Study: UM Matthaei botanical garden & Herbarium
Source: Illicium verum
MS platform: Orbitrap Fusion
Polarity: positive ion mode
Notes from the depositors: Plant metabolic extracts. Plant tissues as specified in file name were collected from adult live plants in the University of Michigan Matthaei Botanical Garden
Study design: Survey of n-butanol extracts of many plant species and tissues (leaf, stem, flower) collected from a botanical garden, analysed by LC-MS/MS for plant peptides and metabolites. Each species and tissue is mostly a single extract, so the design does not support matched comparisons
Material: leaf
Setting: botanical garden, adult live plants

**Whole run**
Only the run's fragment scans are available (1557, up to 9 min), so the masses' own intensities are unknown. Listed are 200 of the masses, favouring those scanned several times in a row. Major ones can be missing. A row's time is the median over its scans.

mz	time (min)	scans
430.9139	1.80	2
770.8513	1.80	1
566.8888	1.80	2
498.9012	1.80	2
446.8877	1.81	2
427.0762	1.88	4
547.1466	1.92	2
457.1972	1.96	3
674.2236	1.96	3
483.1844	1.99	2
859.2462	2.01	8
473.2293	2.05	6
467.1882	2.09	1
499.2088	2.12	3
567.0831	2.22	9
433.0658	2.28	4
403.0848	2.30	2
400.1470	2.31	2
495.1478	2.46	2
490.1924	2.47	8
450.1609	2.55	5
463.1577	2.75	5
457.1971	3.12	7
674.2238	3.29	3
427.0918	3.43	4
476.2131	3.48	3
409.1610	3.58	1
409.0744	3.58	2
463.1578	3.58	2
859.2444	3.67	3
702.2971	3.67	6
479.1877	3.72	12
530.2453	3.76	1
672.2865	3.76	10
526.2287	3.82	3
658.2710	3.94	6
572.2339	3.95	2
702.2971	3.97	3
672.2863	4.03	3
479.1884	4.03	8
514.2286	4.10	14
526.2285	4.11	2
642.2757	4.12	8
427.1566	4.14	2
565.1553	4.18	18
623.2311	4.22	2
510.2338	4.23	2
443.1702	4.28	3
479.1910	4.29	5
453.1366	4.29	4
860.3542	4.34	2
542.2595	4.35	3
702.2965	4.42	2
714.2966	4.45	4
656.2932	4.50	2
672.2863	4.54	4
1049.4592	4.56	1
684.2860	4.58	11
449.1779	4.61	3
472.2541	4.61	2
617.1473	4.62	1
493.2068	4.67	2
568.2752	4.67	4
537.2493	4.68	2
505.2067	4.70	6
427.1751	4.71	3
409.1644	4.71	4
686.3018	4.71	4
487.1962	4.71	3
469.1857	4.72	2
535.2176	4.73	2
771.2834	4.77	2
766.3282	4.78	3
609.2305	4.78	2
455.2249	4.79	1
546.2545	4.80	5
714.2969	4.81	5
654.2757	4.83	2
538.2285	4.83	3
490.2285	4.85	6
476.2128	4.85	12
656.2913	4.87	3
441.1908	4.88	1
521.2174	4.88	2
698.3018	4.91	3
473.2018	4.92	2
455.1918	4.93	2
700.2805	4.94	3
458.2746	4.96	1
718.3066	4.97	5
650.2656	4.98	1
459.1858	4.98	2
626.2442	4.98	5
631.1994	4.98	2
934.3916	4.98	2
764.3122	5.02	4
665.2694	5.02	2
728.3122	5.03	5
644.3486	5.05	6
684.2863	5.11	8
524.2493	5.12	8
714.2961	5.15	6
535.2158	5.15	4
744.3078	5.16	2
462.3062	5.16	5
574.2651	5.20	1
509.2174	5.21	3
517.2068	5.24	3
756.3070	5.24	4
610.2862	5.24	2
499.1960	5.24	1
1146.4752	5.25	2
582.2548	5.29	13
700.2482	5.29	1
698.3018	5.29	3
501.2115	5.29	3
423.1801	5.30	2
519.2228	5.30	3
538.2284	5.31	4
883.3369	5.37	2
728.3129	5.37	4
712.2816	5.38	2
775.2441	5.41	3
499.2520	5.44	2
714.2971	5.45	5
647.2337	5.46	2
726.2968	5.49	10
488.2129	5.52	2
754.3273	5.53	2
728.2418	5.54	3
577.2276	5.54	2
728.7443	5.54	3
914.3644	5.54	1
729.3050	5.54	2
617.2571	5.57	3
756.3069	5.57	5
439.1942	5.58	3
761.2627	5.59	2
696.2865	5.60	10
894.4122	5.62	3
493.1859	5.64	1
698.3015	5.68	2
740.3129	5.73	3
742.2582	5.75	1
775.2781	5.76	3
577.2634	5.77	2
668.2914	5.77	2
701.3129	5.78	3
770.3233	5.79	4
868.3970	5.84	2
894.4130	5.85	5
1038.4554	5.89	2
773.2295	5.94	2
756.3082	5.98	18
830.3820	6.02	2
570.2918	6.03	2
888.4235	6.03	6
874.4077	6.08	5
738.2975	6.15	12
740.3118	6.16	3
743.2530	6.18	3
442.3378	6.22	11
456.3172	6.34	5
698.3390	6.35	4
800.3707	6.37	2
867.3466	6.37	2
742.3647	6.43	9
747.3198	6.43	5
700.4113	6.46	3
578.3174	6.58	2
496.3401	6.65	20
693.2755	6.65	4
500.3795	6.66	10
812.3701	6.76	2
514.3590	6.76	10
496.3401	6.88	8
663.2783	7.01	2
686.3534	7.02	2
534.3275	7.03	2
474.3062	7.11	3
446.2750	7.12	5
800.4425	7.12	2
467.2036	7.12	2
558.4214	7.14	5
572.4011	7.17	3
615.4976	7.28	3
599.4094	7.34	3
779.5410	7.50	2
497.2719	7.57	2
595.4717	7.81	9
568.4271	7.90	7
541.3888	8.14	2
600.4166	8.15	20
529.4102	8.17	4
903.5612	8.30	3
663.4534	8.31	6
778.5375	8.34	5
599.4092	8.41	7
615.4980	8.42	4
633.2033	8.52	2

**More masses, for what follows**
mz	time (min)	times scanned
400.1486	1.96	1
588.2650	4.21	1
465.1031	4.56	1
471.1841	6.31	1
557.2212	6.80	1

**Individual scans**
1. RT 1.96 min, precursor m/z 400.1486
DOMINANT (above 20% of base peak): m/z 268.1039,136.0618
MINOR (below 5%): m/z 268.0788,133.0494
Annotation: Tentatively Nc1ncnc2c1ncn2C1OC(COC2OC(CO)C(O)C2O)C(O)C1O or a related isomer (C15H21N5O8, [M+H]+).
Assigned peaks:
  136.0618 C5H6N5+
  268.1039 C10H14N5O4+
Chance of each structure for C15H21N5O8 [M+H]+:
  Nc1ncnc2c1ncn2C1OC(COC2OC(CO)C(O)C2O)C(O)C1O: 0.34
  Nc1ncnc2c1ncn2C1OC(CO)C(OC2OC(CO)C(O)C2O)C1O: 0.18
  Nc1ncnc2c1ncn2C1OC(CO)C(O)C1OC1OC(CO)C(O)C1O: 0.11
  Nc1ncnc2c1ncn2C1OC(COC2OCC(O)C(O)C2O)C(O)C1O: 0.04
  OCC1OC(Nc2ncnc3c2ncn3C2OC(CO)C(O)C2O)C(O)C1O: 0.04
  something else: 0.29

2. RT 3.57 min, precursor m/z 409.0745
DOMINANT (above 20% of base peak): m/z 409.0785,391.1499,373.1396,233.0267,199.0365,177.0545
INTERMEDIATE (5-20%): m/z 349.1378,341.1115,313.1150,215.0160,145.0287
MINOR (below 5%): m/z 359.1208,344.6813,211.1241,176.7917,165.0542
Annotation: Tentatively O-Feruloylgalactaric acid, COc1cc(C=CC(=O)OC(C(=O)O)C(O)C(O)C(O)C(=O)O)ccc1O (C16H18O11, [M+Na]+).
Assigned peaks:
  145.0287 C9H5O2+
  177.0545 C10H9O3+
  199.0365 C10H8NaO3+
  215.0160 C6H8NaO7+
  233.0267 C6H10NaO8+
  409.0785 precursor
Chance of each structure for C16H18O11 [M+Na]+:
  O-Feruloylgalactaric acid, COc1cc(C=CC(=O)OC(C(=O)O)C(O)C(O)C(O)C(=O)O)ccc1O: 0.65
  something else: 0.35

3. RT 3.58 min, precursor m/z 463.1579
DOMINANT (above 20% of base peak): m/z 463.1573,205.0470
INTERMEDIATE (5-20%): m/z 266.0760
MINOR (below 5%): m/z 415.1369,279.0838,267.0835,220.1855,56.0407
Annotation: Tentatively COc1cc(C(O)C(CO)Oc2c(OC)cc(C(O)C(O)CO)cc2OC)ccc1O (C21H28O10, [M+Na]+).
Assigned peaks:
  205.0470 C9H10NaO4+
  266.0760 C11H15NaO6+•
  267.0835 C11H16NaO6+
  415.1369 C20H24NaO8+ (loss of CH4O2)
  463.1573 precursor
Chance of each structure for C21H28O10 [M+Na]+:
  COc1cc(C(O)C(CO)Oc2c(OC)cc(C(O)C(O)CO)cc2OC)ccc1O: 0.61
  something else: 0.39

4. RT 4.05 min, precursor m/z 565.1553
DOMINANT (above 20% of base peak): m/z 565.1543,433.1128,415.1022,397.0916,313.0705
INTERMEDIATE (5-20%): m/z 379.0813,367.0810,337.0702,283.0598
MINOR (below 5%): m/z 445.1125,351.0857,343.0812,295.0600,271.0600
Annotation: Likely formula C26H28O14 ([M+H]+, ion C26H29O14+).
Assigned peaks:
  283.0598 C16H11O5+
  313.0705 C17H13O6+
  337.0702 C19H13O6+
  343.0812 C18H15O7+
  367.0810 C20H15O7+
  397.0916 C21H17O8+
  415.1022 C21H19O9+
  433.1128 C21H21O10+
  445.1125 C22H21O10+
  565.1543 precursor
Chance of each structure for C26H28O14 [M+H]+:
  O=c1cc(-c2ccc(O)cc2)oc2c(C3OC(CO)C(O)C(O)C3OC3OCC(O)C(O)C3O)c(O)cc(O)c12: 0.34
  Isovitexin 2''-O-arabinoside, O=c1cc(-c2ccc(O)cc2)oc2cc(O)c(C3OC(CO)C(O)C(O)C3OC3OCC(O)C(O)C3O)c(O)c12: 0.13
  something else: 0.53

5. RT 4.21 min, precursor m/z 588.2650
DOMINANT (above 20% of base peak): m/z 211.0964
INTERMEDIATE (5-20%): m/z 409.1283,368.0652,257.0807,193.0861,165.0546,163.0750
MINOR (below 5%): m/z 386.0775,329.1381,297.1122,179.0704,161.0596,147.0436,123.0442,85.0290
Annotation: Tentatively COc1cc(C(O)C(CO)Oc2c(OC)cc(CCCO)cc2OC)ccc1OC1OC(CO)C(O)C(O)C1O or a related isomer (C27H38O13, [M+NH4]+). Likely class: Lignan glycosides.
Assigned peaks:
  123.0442 C7H7O2+
  163.0750 C10H11O2+
  165.0546 C9H9O3+
  193.0861 C11H13O3+
  211.0964 C11H15O4+
  257.0807 C15H13O4+
  297.1122 C18H17O4+

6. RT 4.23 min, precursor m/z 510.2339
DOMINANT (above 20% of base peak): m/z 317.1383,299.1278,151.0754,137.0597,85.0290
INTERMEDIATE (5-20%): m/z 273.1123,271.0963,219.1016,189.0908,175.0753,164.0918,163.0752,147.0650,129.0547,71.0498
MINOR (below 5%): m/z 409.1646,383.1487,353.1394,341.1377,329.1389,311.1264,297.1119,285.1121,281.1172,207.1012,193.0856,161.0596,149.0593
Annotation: [M+NH4]+ of C25H32O10. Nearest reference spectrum Massonianoside B, COc1cc(C2Oc3c(O)cc(CCCO)cc3C2CO)ccc1OC1OC(C)C(O)C(O)C1O; the fit is partial, so an isomer is as likely.
Assigned peaks:
  71.0498 C4H7O+
  85.0290 C4H5O2+
  129.0547 C6H9O3+
  147.0650 C6H11O4+
  149.0593 C9H9O2+
  151.0754 C9H11O2+
  161.0596 C10H9O2+
  163.0752 C10H11O2+
  164.0918 C6H14NO4+
  175.0753 C11H11O2+
  189.0908 C12H13O2+
  193.0856 C11H13O3+
  271.0963 C16H15O4+
  273.1123 C16H17O4+
  285.1121 C17H17O4+
  299.1278 C18H19O4+
  317.1383 C18H21O5+

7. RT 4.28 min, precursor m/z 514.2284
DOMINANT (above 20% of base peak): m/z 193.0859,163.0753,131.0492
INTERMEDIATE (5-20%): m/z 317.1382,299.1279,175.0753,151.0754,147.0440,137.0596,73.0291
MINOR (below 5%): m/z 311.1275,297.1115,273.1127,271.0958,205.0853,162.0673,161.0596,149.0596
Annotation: Likely formula C24H32O11 ([M+NH4]+, ion C24H36NO11+). Likely class: Lignan glycosides.
Assigned peaks:
  73.0291 C3H5O2+
  131.0492 C9H7O+
  147.0440 C9H7O2+
  151.0754 C9H11O2+
  163.0753 C10H11O2+
  175.0753 C11H11O2+
  193.0859 C11H13O3+
  317.1382 C18H21O5+

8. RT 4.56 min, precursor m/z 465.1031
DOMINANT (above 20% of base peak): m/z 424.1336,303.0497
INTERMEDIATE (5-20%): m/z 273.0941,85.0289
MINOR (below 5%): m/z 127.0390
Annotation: Level 2: Hyperoside | C21H20O12 | [M+H]+ | O=c1c(OC2OC(CO)C(O)C(O)C2O)c(-c2ccc(O)c(O)c2)oc2cc(O)cc(O)c12 Ambiguous: Isoquercitroside (O=c1c(OC2OC(C(O)CO)C(O)C2O)c(-c2ccc(O)c(O)c2)oc2cc(O)cc(O)c12) fits too. Compound class: Flavonoids.
Assigned peaks:
  85.0289 C4H5O2+
  127.0390 C6H7O3+
  303.0497 C15H11O7+

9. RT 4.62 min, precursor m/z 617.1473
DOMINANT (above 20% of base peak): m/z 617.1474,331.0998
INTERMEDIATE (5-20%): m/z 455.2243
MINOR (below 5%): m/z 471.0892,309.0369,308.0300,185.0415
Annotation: Likely kaempferol-3-O-rutinoside, CC1OC(OCC2OC(Oc3c(-c4ccc(O)cc4)oc4cc(O)cc(O)c4c3=O)C(O)C(O)C2O)C(O)C(O)C1O or a close isomer (C27H30O15, [M+Na]+). Likely class: Flavonoids.
Assigned peaks:
  185.0415 C6H10NaO5+
  309.0369 C15H10NaO6+
  331.0998 C12H20NaO9+
  471.0892 C21H20NaO11+
  617.1474 precursor

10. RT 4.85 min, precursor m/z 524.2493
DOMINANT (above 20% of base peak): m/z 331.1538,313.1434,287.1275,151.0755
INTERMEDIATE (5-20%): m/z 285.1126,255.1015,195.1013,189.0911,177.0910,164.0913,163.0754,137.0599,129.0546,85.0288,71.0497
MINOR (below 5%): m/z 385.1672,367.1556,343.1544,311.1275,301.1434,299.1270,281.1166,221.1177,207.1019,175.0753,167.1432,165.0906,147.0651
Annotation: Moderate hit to Icariside E4, COc1cc(C2Oc3c(OC)cc(CCCO)cc3C2CO)ccc1OC1OC(C)C(O)C(O)C1O; C26H34O10 as [M+NH4]+. The formula is firmer than the structure. Compound class: Phenylpropanoids and polyketides / 2-arylbenzofuran flavonoids.
Assigned peaks:
  71.0497 C4H7O+
  85.0288 C4H5O2+
  129.0546 C6H9O3+
  147.0651 C6H11O4+
  151.0755 C9H11O2+
  163.0754 C10H11O2+
  164.0913 C6H14NO4+
  175.0753 C11H11O2+
  177.0910 C11H13O2+
  195.1013 C11H15O3+
  221.1177 C13H17O3+
  287.1275 C17H19O4+
  313.1434 C19H21O4+
  331.1538 C19H23O5+
  343.1544 C20H23O5+

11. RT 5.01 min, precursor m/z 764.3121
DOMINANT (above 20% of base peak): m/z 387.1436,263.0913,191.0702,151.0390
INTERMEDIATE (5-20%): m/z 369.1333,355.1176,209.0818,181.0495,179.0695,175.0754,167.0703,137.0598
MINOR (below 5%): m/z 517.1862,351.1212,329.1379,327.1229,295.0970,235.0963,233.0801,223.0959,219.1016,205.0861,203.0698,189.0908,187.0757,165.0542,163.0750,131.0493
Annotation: Tentatively COc1cc(C2OC(c3cc(OC)c(OC(CO)C(O)c4ccc(OC5OC(CO)C(O)C(O)C5O)c(OC)c4)c(OC)c3)C3COCC23)ccc1O or a related isomer (C37H46O16, [M+NH4]+).
Assigned peaks:
  151.0390 C8H7O3+
  163.0750 C10H11O2+
  167.0703 C9H11O3+
  175.0754 C11H11O2+
  179.0695 C10H11O3+
  181.0495 C9H9O4+
  191.0702 C11H11O3+
  203.0698 C12H11O3+
  209.0818 C11H13O4+
  233.0801 C13H13O4+
  263.0913 C14H15O5+
  327.1229 C19H19O5+
  355.1176 C20H19O6+
  369.1333 C21H21O6+
  387.1436 C21H23O7+

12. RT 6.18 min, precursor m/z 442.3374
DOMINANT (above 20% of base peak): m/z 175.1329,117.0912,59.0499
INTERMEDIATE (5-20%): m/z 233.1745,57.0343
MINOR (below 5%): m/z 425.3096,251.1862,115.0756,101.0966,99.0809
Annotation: Likely PPG (7), CC(O)COC(C)COC(C)COC(C)COC(C)COC(C)COC(C)CO (C21H44O8, [M+NH4]+). Likely class: Organooxygen compounds.
Assigned peaks:
  57.0343 C3H5O+
  59.0499 C3H7O+
  115.0756 C6H11O2+
  117.0912 C6H13O2+
  175.1329 C9H19O3+
  233.1745 C12H25O4+
  425.3096 C21H45O8+ (loss of NH3)
Chance of each structure for C21H44O8 [M+NH4]+:
  PPG (7), CC(O)COC(C)COC(C)COC(C)COC(C)COC(C)COC(C)CO: 0.86
  CC(O)COCC(C)OCC(C)OCC(C)OCC(C)OCC(C)OCC(C)O: 0.03
  something else: 0.11

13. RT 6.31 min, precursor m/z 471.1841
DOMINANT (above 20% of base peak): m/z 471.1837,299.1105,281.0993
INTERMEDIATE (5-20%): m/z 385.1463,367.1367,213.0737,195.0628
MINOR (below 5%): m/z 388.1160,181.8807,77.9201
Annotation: Likely CC(O)CC(=O)OC(C)CC(=O)OC(C)CC(=O)OC(C)CC(=O)OC(C)CC(=O)O (C20H32O11, [M+Na]+).
Assigned peaks:
  195.0628 C8H12NaO4+
  213.0737 C8H14NaO5+
  281.0993 C12H18NaO6+
  299.1105 C12H20NaO7+
  367.1367 C16H24NaO8+
  385.1463 C16H26NaO9+ (loss of C4H6O2)
  471.1837 precursor
Chance of each structure for C20H32O11 [M+Na]+:
  CC(O)CC(=O)OC(C)CC(=O)OC(C)CC(=O)OC(C)CC(=O)OC(C)CC(=O)O: 0.78
  something else: 0.22

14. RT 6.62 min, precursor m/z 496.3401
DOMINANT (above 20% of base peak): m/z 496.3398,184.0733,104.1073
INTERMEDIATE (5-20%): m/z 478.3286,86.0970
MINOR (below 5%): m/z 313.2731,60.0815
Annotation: LPC 16:0, C24H50NO7P, [M+H]+; lysophosphatidylcholine by its class-specific fragments.
Assigned peaks:
  86.0970 C5H12N+
  104.1073 C5H14NO+
  184.0733 C5H15NO4P+
  478.3286 C24H49NO6P+ (loss of H2O)
  496.3398 precursor

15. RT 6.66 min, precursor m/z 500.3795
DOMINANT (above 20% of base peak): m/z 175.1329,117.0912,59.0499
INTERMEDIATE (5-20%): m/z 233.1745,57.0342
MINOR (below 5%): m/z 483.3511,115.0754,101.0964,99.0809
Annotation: Likely PPG (8), CC(O)COC(C)COC(C)COC(C)COC(C)COC(C)COC(C)COC(C)CO (C24H50O9, [M+NH4]+).
Assigned peaks:
  57.0342 C3H5O+
  59.0499 C3H7O+
  115.0754 C6H11O2+
  117.0912 C6H13O2+
  175.1329 C9H19O3+
  233.1745 C12H25O4+
Chance of each structure for C24H50O9 [M+NH4]+:
  PPG (8), CC(O)COC(C)COC(C)COC(C)COC(C)COC(C)COC(C)COC(C)CO: 0.72
  CC(O)COC(C)COC(C)COC(C)COCC(C)OCC(C)OCC(C)OCC(C)O: 0.06
  something else: 0.22

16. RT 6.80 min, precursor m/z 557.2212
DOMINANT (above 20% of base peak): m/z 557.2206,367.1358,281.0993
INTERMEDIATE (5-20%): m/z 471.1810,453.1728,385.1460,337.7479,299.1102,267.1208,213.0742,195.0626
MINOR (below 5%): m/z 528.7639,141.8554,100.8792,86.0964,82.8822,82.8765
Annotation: Likely CC(O)CC(=O)OC(C)CC(=O)OC(C)CC(=O)OC(C)CC(=O)OC(C)CC(=O)OC(C)CC(=O)O (C24H38O13, [M+Na]+).
Assigned peaks:
  195.0626 C8H12NaO4+
  213.0742 C8H14NaO5+
  267.1208 C12H20NaO5+
  281.0993 C12H18NaO6+
  299.1102 C12H20NaO7+
  367.1358 C16H24NaO8+
  385.1460 C16H26NaO9+
  453.1728 C20H30NaO10+
  557.2206 precursor
Chance of each structure for C24H38O13 [M+Na]+:
  CC(O)CC(=O)OC(C)CC(=O)OC(C)CC(=O)OC(C)CC(=O)OC(C)CC(=O)OC(C)CC(=O)O: 0.78
  something else: 0.22

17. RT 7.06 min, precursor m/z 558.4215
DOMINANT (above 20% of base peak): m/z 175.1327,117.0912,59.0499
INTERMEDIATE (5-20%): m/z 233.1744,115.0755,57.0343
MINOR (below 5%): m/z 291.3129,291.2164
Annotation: Best structure, with high confidence: PPG (9), CC(O)COC(C)COC(C)COC(C)COC(C)COC(C)COC(C)COC(C)COC(C)CO (C27H56O10, [M+NH4]+). Likely class: Organooxygen compounds.
Assigned peaks:
  57.0343 C3H5O+
  59.0499 C3H7O+
  115.0755 C6H11O2+
  117.0912 C6H13O2+
  175.1327 C9H19O3+
  233.1744 C12H25O4+
Chance of each structure for C27H56O10 [M+NH4]+:
  PPG (9), CC(O)COC(C)COC(C)COC(C)COC(C)COC(C)COC(C)COC(C)COC(C)CO: 0.97
  something else: 0.03

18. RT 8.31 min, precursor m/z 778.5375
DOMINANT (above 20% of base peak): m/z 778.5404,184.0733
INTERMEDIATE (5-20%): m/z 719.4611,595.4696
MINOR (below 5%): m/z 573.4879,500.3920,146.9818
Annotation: Lipid PC 36:6 (C44H76NO8P, [M+H]+); chains and positions are not fixed.
Assigned peaks:
  184.0733 C5H15NO4P+
  719.4611 C41H68O8P+ (loss of C3H9N)
  778.5404 precursor

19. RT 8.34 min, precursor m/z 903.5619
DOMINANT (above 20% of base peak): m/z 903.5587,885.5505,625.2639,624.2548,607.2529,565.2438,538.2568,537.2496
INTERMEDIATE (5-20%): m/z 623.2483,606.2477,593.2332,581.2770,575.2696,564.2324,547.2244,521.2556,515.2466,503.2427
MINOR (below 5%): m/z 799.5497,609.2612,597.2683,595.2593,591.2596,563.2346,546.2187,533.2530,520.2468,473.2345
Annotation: Tentatively C=Cc1c(C)c2cc3nc(c4c5nc(cc6[nH]c(cc1[nH]2)c(C)c6CC)C(C)=C5C(=O)OC4(O)C(=O)OC)C(CCC(=O)OCC=C(C)CCCC(C)CCCC(C)CCCC(C)C)C3C or a related isomer (C55H74N4O7, [M+H]+).
Assigned peaks:
  515.2466 C33H31N4O2+
  537.2496 C32H33N4O4+
  547.2244 C34H31N2O5+
  565.2438 C33H33N4O5+
  575.2696 C37H37NO5+•
  581.2770 C34H37N4O5+
  591.2596 C35H35N4O5+
  606.2477 C37H36NO7+
  607.2529 C35H35N4O6+
  623.2483 C35H35N4O7+
  624.2548 C35H36N4O7+•
  625.2639 C35H37N4O7+
  885.5505 C55H73N4O6+ (loss of H2O)
  903.5587 precursor

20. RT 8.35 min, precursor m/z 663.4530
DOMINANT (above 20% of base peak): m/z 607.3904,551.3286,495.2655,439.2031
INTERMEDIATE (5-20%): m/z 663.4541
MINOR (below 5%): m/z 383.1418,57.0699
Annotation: Neutral formula C42H63O4P ([M+H]+); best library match Tris(2,4-di-tert-butylphenyl)phosphate, SMILES CC(C)(C)c1ccc(OP(=O)(Oc2ccc(C(C)(C)C)cc2C(C)(C)C)Oc2ccc(C(C)(C)C)cc2C(C)(C)C)c(C(C)(C)C)c1.
Assigned peaks:
  383.1418 C22H24O4P+
  439.2031 C26H32O4P+
  495.2655 C30H40O4P+
  551.3286 C34H48O4P+
  607.3904 C38H56O4P+ (loss of C4H8)
  663.4541 precursor

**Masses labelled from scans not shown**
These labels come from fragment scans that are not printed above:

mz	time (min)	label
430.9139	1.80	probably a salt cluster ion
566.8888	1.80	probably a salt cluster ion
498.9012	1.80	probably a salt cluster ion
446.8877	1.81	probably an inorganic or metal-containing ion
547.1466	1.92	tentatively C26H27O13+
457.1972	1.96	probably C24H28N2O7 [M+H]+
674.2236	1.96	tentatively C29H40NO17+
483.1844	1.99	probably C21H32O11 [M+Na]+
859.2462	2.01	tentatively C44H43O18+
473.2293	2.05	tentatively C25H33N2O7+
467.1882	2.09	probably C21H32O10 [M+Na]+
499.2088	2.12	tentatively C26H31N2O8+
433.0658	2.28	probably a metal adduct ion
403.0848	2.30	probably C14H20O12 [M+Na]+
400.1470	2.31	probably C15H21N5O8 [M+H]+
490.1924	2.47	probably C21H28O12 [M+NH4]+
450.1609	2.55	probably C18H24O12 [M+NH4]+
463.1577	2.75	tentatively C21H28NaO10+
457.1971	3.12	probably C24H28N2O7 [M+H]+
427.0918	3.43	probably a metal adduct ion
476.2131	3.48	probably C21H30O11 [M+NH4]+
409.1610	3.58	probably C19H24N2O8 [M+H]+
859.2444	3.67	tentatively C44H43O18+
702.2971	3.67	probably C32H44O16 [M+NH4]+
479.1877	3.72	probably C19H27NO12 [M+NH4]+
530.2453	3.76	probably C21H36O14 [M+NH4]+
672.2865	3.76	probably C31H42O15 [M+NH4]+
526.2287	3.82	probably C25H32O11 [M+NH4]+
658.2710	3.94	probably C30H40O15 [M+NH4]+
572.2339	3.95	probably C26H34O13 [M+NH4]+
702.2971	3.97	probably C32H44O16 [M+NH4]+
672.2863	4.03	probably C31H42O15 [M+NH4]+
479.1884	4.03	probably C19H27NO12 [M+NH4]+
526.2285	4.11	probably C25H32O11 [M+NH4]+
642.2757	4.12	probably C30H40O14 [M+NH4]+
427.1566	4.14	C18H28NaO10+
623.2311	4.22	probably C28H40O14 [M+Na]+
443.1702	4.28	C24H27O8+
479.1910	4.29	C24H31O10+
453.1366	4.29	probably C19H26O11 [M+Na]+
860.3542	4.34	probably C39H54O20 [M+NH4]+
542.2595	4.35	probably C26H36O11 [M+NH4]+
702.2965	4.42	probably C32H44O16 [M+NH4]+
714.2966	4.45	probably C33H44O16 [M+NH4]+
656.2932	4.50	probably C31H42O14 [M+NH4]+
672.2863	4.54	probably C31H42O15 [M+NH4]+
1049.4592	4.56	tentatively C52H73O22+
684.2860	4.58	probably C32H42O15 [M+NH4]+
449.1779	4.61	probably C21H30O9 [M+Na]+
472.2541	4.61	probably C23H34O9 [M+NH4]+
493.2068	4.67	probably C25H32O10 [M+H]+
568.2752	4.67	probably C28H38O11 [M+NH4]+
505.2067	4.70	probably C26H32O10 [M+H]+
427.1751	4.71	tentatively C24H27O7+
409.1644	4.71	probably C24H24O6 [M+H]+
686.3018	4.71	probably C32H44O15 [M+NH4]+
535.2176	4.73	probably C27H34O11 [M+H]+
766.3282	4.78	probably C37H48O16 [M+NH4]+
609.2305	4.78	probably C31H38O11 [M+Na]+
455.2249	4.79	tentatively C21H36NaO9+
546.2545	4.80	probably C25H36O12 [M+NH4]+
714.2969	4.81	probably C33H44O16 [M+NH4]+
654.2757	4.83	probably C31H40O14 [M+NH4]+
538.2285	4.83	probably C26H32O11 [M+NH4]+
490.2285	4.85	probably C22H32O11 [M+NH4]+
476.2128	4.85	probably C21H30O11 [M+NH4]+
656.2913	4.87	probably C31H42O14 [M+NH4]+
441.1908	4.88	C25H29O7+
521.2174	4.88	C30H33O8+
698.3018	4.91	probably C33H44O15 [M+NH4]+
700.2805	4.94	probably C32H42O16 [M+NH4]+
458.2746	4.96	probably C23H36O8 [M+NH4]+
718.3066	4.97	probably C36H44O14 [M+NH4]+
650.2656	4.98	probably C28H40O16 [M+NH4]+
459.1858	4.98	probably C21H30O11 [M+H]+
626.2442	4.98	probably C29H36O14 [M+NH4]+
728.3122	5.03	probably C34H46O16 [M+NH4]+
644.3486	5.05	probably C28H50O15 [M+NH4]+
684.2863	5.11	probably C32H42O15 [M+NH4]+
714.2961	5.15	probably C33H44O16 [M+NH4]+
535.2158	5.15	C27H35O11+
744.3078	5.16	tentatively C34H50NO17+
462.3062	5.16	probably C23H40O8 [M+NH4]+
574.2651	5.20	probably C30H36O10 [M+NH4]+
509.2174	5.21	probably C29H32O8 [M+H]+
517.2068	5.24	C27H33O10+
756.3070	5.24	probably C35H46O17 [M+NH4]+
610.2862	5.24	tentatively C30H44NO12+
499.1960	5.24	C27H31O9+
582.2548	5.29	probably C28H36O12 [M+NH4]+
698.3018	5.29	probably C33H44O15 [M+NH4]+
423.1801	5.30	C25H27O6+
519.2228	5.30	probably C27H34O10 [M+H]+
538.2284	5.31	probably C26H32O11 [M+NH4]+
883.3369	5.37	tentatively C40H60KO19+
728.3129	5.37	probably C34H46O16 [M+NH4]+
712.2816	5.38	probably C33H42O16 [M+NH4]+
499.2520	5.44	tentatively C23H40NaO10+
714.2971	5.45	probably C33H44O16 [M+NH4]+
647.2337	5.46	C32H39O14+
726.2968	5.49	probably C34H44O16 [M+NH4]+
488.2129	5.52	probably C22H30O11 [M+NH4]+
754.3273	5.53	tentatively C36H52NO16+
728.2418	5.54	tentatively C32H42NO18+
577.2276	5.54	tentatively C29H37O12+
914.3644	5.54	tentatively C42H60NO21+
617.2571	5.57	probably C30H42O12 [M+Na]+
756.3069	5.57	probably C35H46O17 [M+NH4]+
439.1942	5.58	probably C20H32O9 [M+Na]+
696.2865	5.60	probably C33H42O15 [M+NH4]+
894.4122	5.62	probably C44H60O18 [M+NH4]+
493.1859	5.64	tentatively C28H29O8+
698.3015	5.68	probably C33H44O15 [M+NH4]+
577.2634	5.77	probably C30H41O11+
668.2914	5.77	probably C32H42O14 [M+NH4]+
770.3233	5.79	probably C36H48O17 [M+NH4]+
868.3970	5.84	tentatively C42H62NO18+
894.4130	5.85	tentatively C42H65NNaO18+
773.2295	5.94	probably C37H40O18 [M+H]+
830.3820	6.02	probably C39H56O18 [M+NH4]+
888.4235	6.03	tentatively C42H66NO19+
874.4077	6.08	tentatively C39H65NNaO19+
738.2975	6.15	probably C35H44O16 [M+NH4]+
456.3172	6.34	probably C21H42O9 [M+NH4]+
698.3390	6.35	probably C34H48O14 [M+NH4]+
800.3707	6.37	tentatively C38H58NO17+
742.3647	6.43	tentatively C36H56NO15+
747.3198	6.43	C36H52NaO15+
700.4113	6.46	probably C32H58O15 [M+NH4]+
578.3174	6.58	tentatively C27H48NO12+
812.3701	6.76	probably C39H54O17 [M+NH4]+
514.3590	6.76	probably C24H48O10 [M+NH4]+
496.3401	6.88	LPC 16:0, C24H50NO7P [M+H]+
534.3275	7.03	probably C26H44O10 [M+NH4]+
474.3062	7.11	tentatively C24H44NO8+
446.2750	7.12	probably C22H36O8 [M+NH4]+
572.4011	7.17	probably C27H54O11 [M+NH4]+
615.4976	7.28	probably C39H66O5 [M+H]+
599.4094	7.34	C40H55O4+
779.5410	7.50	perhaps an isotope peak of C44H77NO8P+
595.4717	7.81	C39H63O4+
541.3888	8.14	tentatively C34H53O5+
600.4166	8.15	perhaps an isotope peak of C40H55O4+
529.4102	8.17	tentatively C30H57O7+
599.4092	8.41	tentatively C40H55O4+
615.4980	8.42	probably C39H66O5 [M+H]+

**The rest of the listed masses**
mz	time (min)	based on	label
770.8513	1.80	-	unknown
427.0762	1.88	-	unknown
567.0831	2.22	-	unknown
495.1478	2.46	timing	probably [M+Na]+ of the molecule that gives 490.1924 (C21H28O12)
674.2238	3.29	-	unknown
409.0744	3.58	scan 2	tentatively O-Feruloylgalactaric acid, C16H18O11 [M+Na]+
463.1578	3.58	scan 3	tentatively COc1cc(C(O)C(CO)Oc2c(OC)cc(C(O)C(O)CO)cc2OC)ccc1O, C21H28O10 [M+Na]+
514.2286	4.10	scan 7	probably C24H32O11 [M+NH4]+
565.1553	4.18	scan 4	probably C26H28O14 [M+H]+
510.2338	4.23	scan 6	tentatively Massonianoside B or an isomer, C25H32O10 [M+NH4]+
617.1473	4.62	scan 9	likely kaempferol-3-O-rutinoside or an isomer, C27H30O15 [M+Na]+
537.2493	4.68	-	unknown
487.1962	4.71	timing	probably [M+H-H2O]+ of the molecule that gives 505.2067 (C26H32O10)
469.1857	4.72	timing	probably [M+H-2H2O]+ of the molecule that gives 505.2067 (C26H32O10)
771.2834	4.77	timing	probably [M+Na]+ of the molecule that gives 766.3282 (C37H48O16)
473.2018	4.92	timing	probably [M+H]+ of the molecule that gives 490.2285 (C22H32O11)
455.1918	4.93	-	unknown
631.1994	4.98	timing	probably [M+Na]+ of the molecule that gives 626.2442 (C29H36O14)
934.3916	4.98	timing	probably [2M+NH4]+ of the molecule that gives 459.1858 (C21H30O11)
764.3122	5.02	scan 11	tentatively COc1cc(C2OC(c3cc(OC)c(OC(CO)C(O)c4ccc(OC5OC(CO)C(O)C(O)C5O)c(OC)c4)c(OC)c3)C3COCC23)ccc1O or an isomer, C37H46O16 [M+NH4]+
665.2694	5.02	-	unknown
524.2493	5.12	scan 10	tentatively Icariside E4 or an isomer, C26H34O10 [M+NH4]+
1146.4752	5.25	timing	probably [2M+NH4]+ of the molecule that gives 582.2548 (C28H36O12)
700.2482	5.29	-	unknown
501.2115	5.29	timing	probably [M+H-H2O]+ of the molecule that gives 519.2228 (C27H34O10)
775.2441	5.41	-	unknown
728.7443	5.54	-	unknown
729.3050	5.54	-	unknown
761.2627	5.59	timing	probably [M+Na]+ of the molecule that gives 756.3069 (C35H46O17)
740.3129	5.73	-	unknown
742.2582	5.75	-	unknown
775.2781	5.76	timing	probably [M+Na]+ of the molecule that gives 770.3233 (C36H48O17)
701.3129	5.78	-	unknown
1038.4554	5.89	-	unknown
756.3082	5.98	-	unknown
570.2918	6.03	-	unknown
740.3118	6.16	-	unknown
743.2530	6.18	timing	probably [M+Na]+ of the molecule that gives 738.2975 (C35H44O16)
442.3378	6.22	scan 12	likely PPG (7), C21H44O8 [M+NH4]+, usually a lab contaminant
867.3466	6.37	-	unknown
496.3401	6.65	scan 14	LPC 16:0, C24H50NO7P [M+H]+
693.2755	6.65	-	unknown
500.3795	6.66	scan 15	likely PPG (8), C24H50O9 [M+NH4]+, usually a lab contaminant
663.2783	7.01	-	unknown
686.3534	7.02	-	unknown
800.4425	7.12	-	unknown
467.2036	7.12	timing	probably [M+K]+ of the molecule that gives 446.2750 (C22H36O8)
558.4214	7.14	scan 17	PPG (9), C27H56O10 [M+NH4]+, usually a lab contaminant
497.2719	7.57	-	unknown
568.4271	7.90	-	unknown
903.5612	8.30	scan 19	tentatively C=Cc1c(C)c2cc3nc(c4c5nc(cc6[nH]c(cc1[nH]2)c(C)c6CC)C(C)=C5C(=O)OC4(O)C(=O)OC)C(CCC(=O)OCC=C(C)CCCC(C)CCCC(C)CCCC(C)C)C3C or an isomer, C55H74N4O7 [M+H]+
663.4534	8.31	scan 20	putatively Tris(2,4-di-tert-butylphenyl)phosphate, C42H63O4P [M+H]+, usually a lab contaminant
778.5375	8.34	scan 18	PC 36:6, C44H76NO8P [M+H]+
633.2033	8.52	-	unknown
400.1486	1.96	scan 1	tentatively Nc1ncnc2c1ncn2C1OC(COC2OC(CO)C(O)C2O)C(O)C1O or an isomer, C15H21N5O8 [M+H]+
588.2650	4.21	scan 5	tentatively COc1cc(C(O)C(CO)Oc2c(OC)cc(CCCO)cc2OC)ccc1OC1OC(CO)C(O)C(O)C1O or an isomer, C27H38O13 [M+NH4]+
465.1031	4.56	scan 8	putatively Hyperoside or an isomer, C21H20O12 [M+H]+
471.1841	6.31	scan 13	likely CC(O)CC(=O)OC(C)CC(=O)OC(C)CC(=O)OC(C)CC(=O)OC(C)CC(=O)O, C20H32O11 [M+Na]+
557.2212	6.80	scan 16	likely CC(O)CC(=O)OC(C)CC(=O)OC(C)CC(=O)OC(C)CC(=O)OC(C)CC(=O)OC(C)CC(=O)O, C24H38O13 [M+Na]+, usually a lab contaminant

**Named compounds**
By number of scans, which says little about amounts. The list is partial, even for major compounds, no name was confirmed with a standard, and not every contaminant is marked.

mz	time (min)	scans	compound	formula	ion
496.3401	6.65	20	LPC 16:0	C24H50NO7P	[M+H]+
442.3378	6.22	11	likely PPG (7), usually a lab contaminant	C21H44O8	[M+NH4]+
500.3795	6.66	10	likely PPG (8), usually a lab contaminant	C24H50O9	[M+NH4]+
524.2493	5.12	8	tentatively Icariside E4 or an isomer	C26H34O10	[M+NH4]+
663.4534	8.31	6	putatively Tris(2,4-di-tert-butylphenyl)phosphate, usually a lab contaminant	C42H63O4P	[M+H]+
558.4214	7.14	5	PPG (9), usually a lab contaminant	C27H56O10	[M+NH4]+
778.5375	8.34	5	PC 36:6	C44H76NO8P	[M+H]+
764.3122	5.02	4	tentatively COc1cc(C2OC(c3cc(OC)c(OC(CO)C(O)c4ccc(OC5OC(CO)C(O)C(O)C5O)c(OC)c4)c(OC)c3)C3COCC23)ccc1O or an isomer	C37H46O16	[M+NH4]+
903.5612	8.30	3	tentatively C=Cc1c(C)c2cc3nc(c4c5nc(cc6[nH]c(cc1[nH]2)c(C)c6CC)C(C)=C5C(=O)OC4(O)C(=O)OC)C(CCC(=O)OCC=C(C)CCCC(C)CCCC(C)CCCC(C)C)C3C or an isomer	C55H74N4O7	[M+H]+
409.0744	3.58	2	tentatively O-Feruloylgalactaric acid	C16H18O11	[M+Na]+
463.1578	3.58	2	tentatively COc1cc(C(O)C(CO)Oc2c(OC)cc(C(O)C(O)CO)cc2OC)ccc1O	C21H28O10	[M+Na]+
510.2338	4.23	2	tentatively Massonianoside B or an isomer	C25H32O10	[M+NH4]+
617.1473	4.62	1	likely kaempferol-3-O-rutinoside or an isomer	C27H30O15	[M+Na]+
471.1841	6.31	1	likely CC(O)CC(=O)OC(C)CC(=O)OC(C)CC(=O)OC(C)CC(=O)OC(C)CC(=O)O	C20H32O11	[M+Na]+
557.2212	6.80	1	likely CC(O)CC(=O)OC(C)CC(=O)OC(C)CC(=O)OC(C)CC(=O)OC(C)CC(=O)OC(C)CC(=O)O, usually a lab contaminant	C24H38O13	[M+Na]+
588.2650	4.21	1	tentatively COc1cc(C(O)C(CO)Oc2c(OC)cc(CCCO)cc2OC)ccc1OC1OC(CO)C(O)C(O)C1O or an isomer	C27H38O13	[M+NH4]+
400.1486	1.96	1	tentatively Nc1ncnc2c1ncn2C1OC(COC2OC(CO)C(O)C2O)C(O)C1O or an isomer	C15H21N5O8	[M+H]+
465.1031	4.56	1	putatively Hyperoside or an isomer	C21H20O12	[M+H]+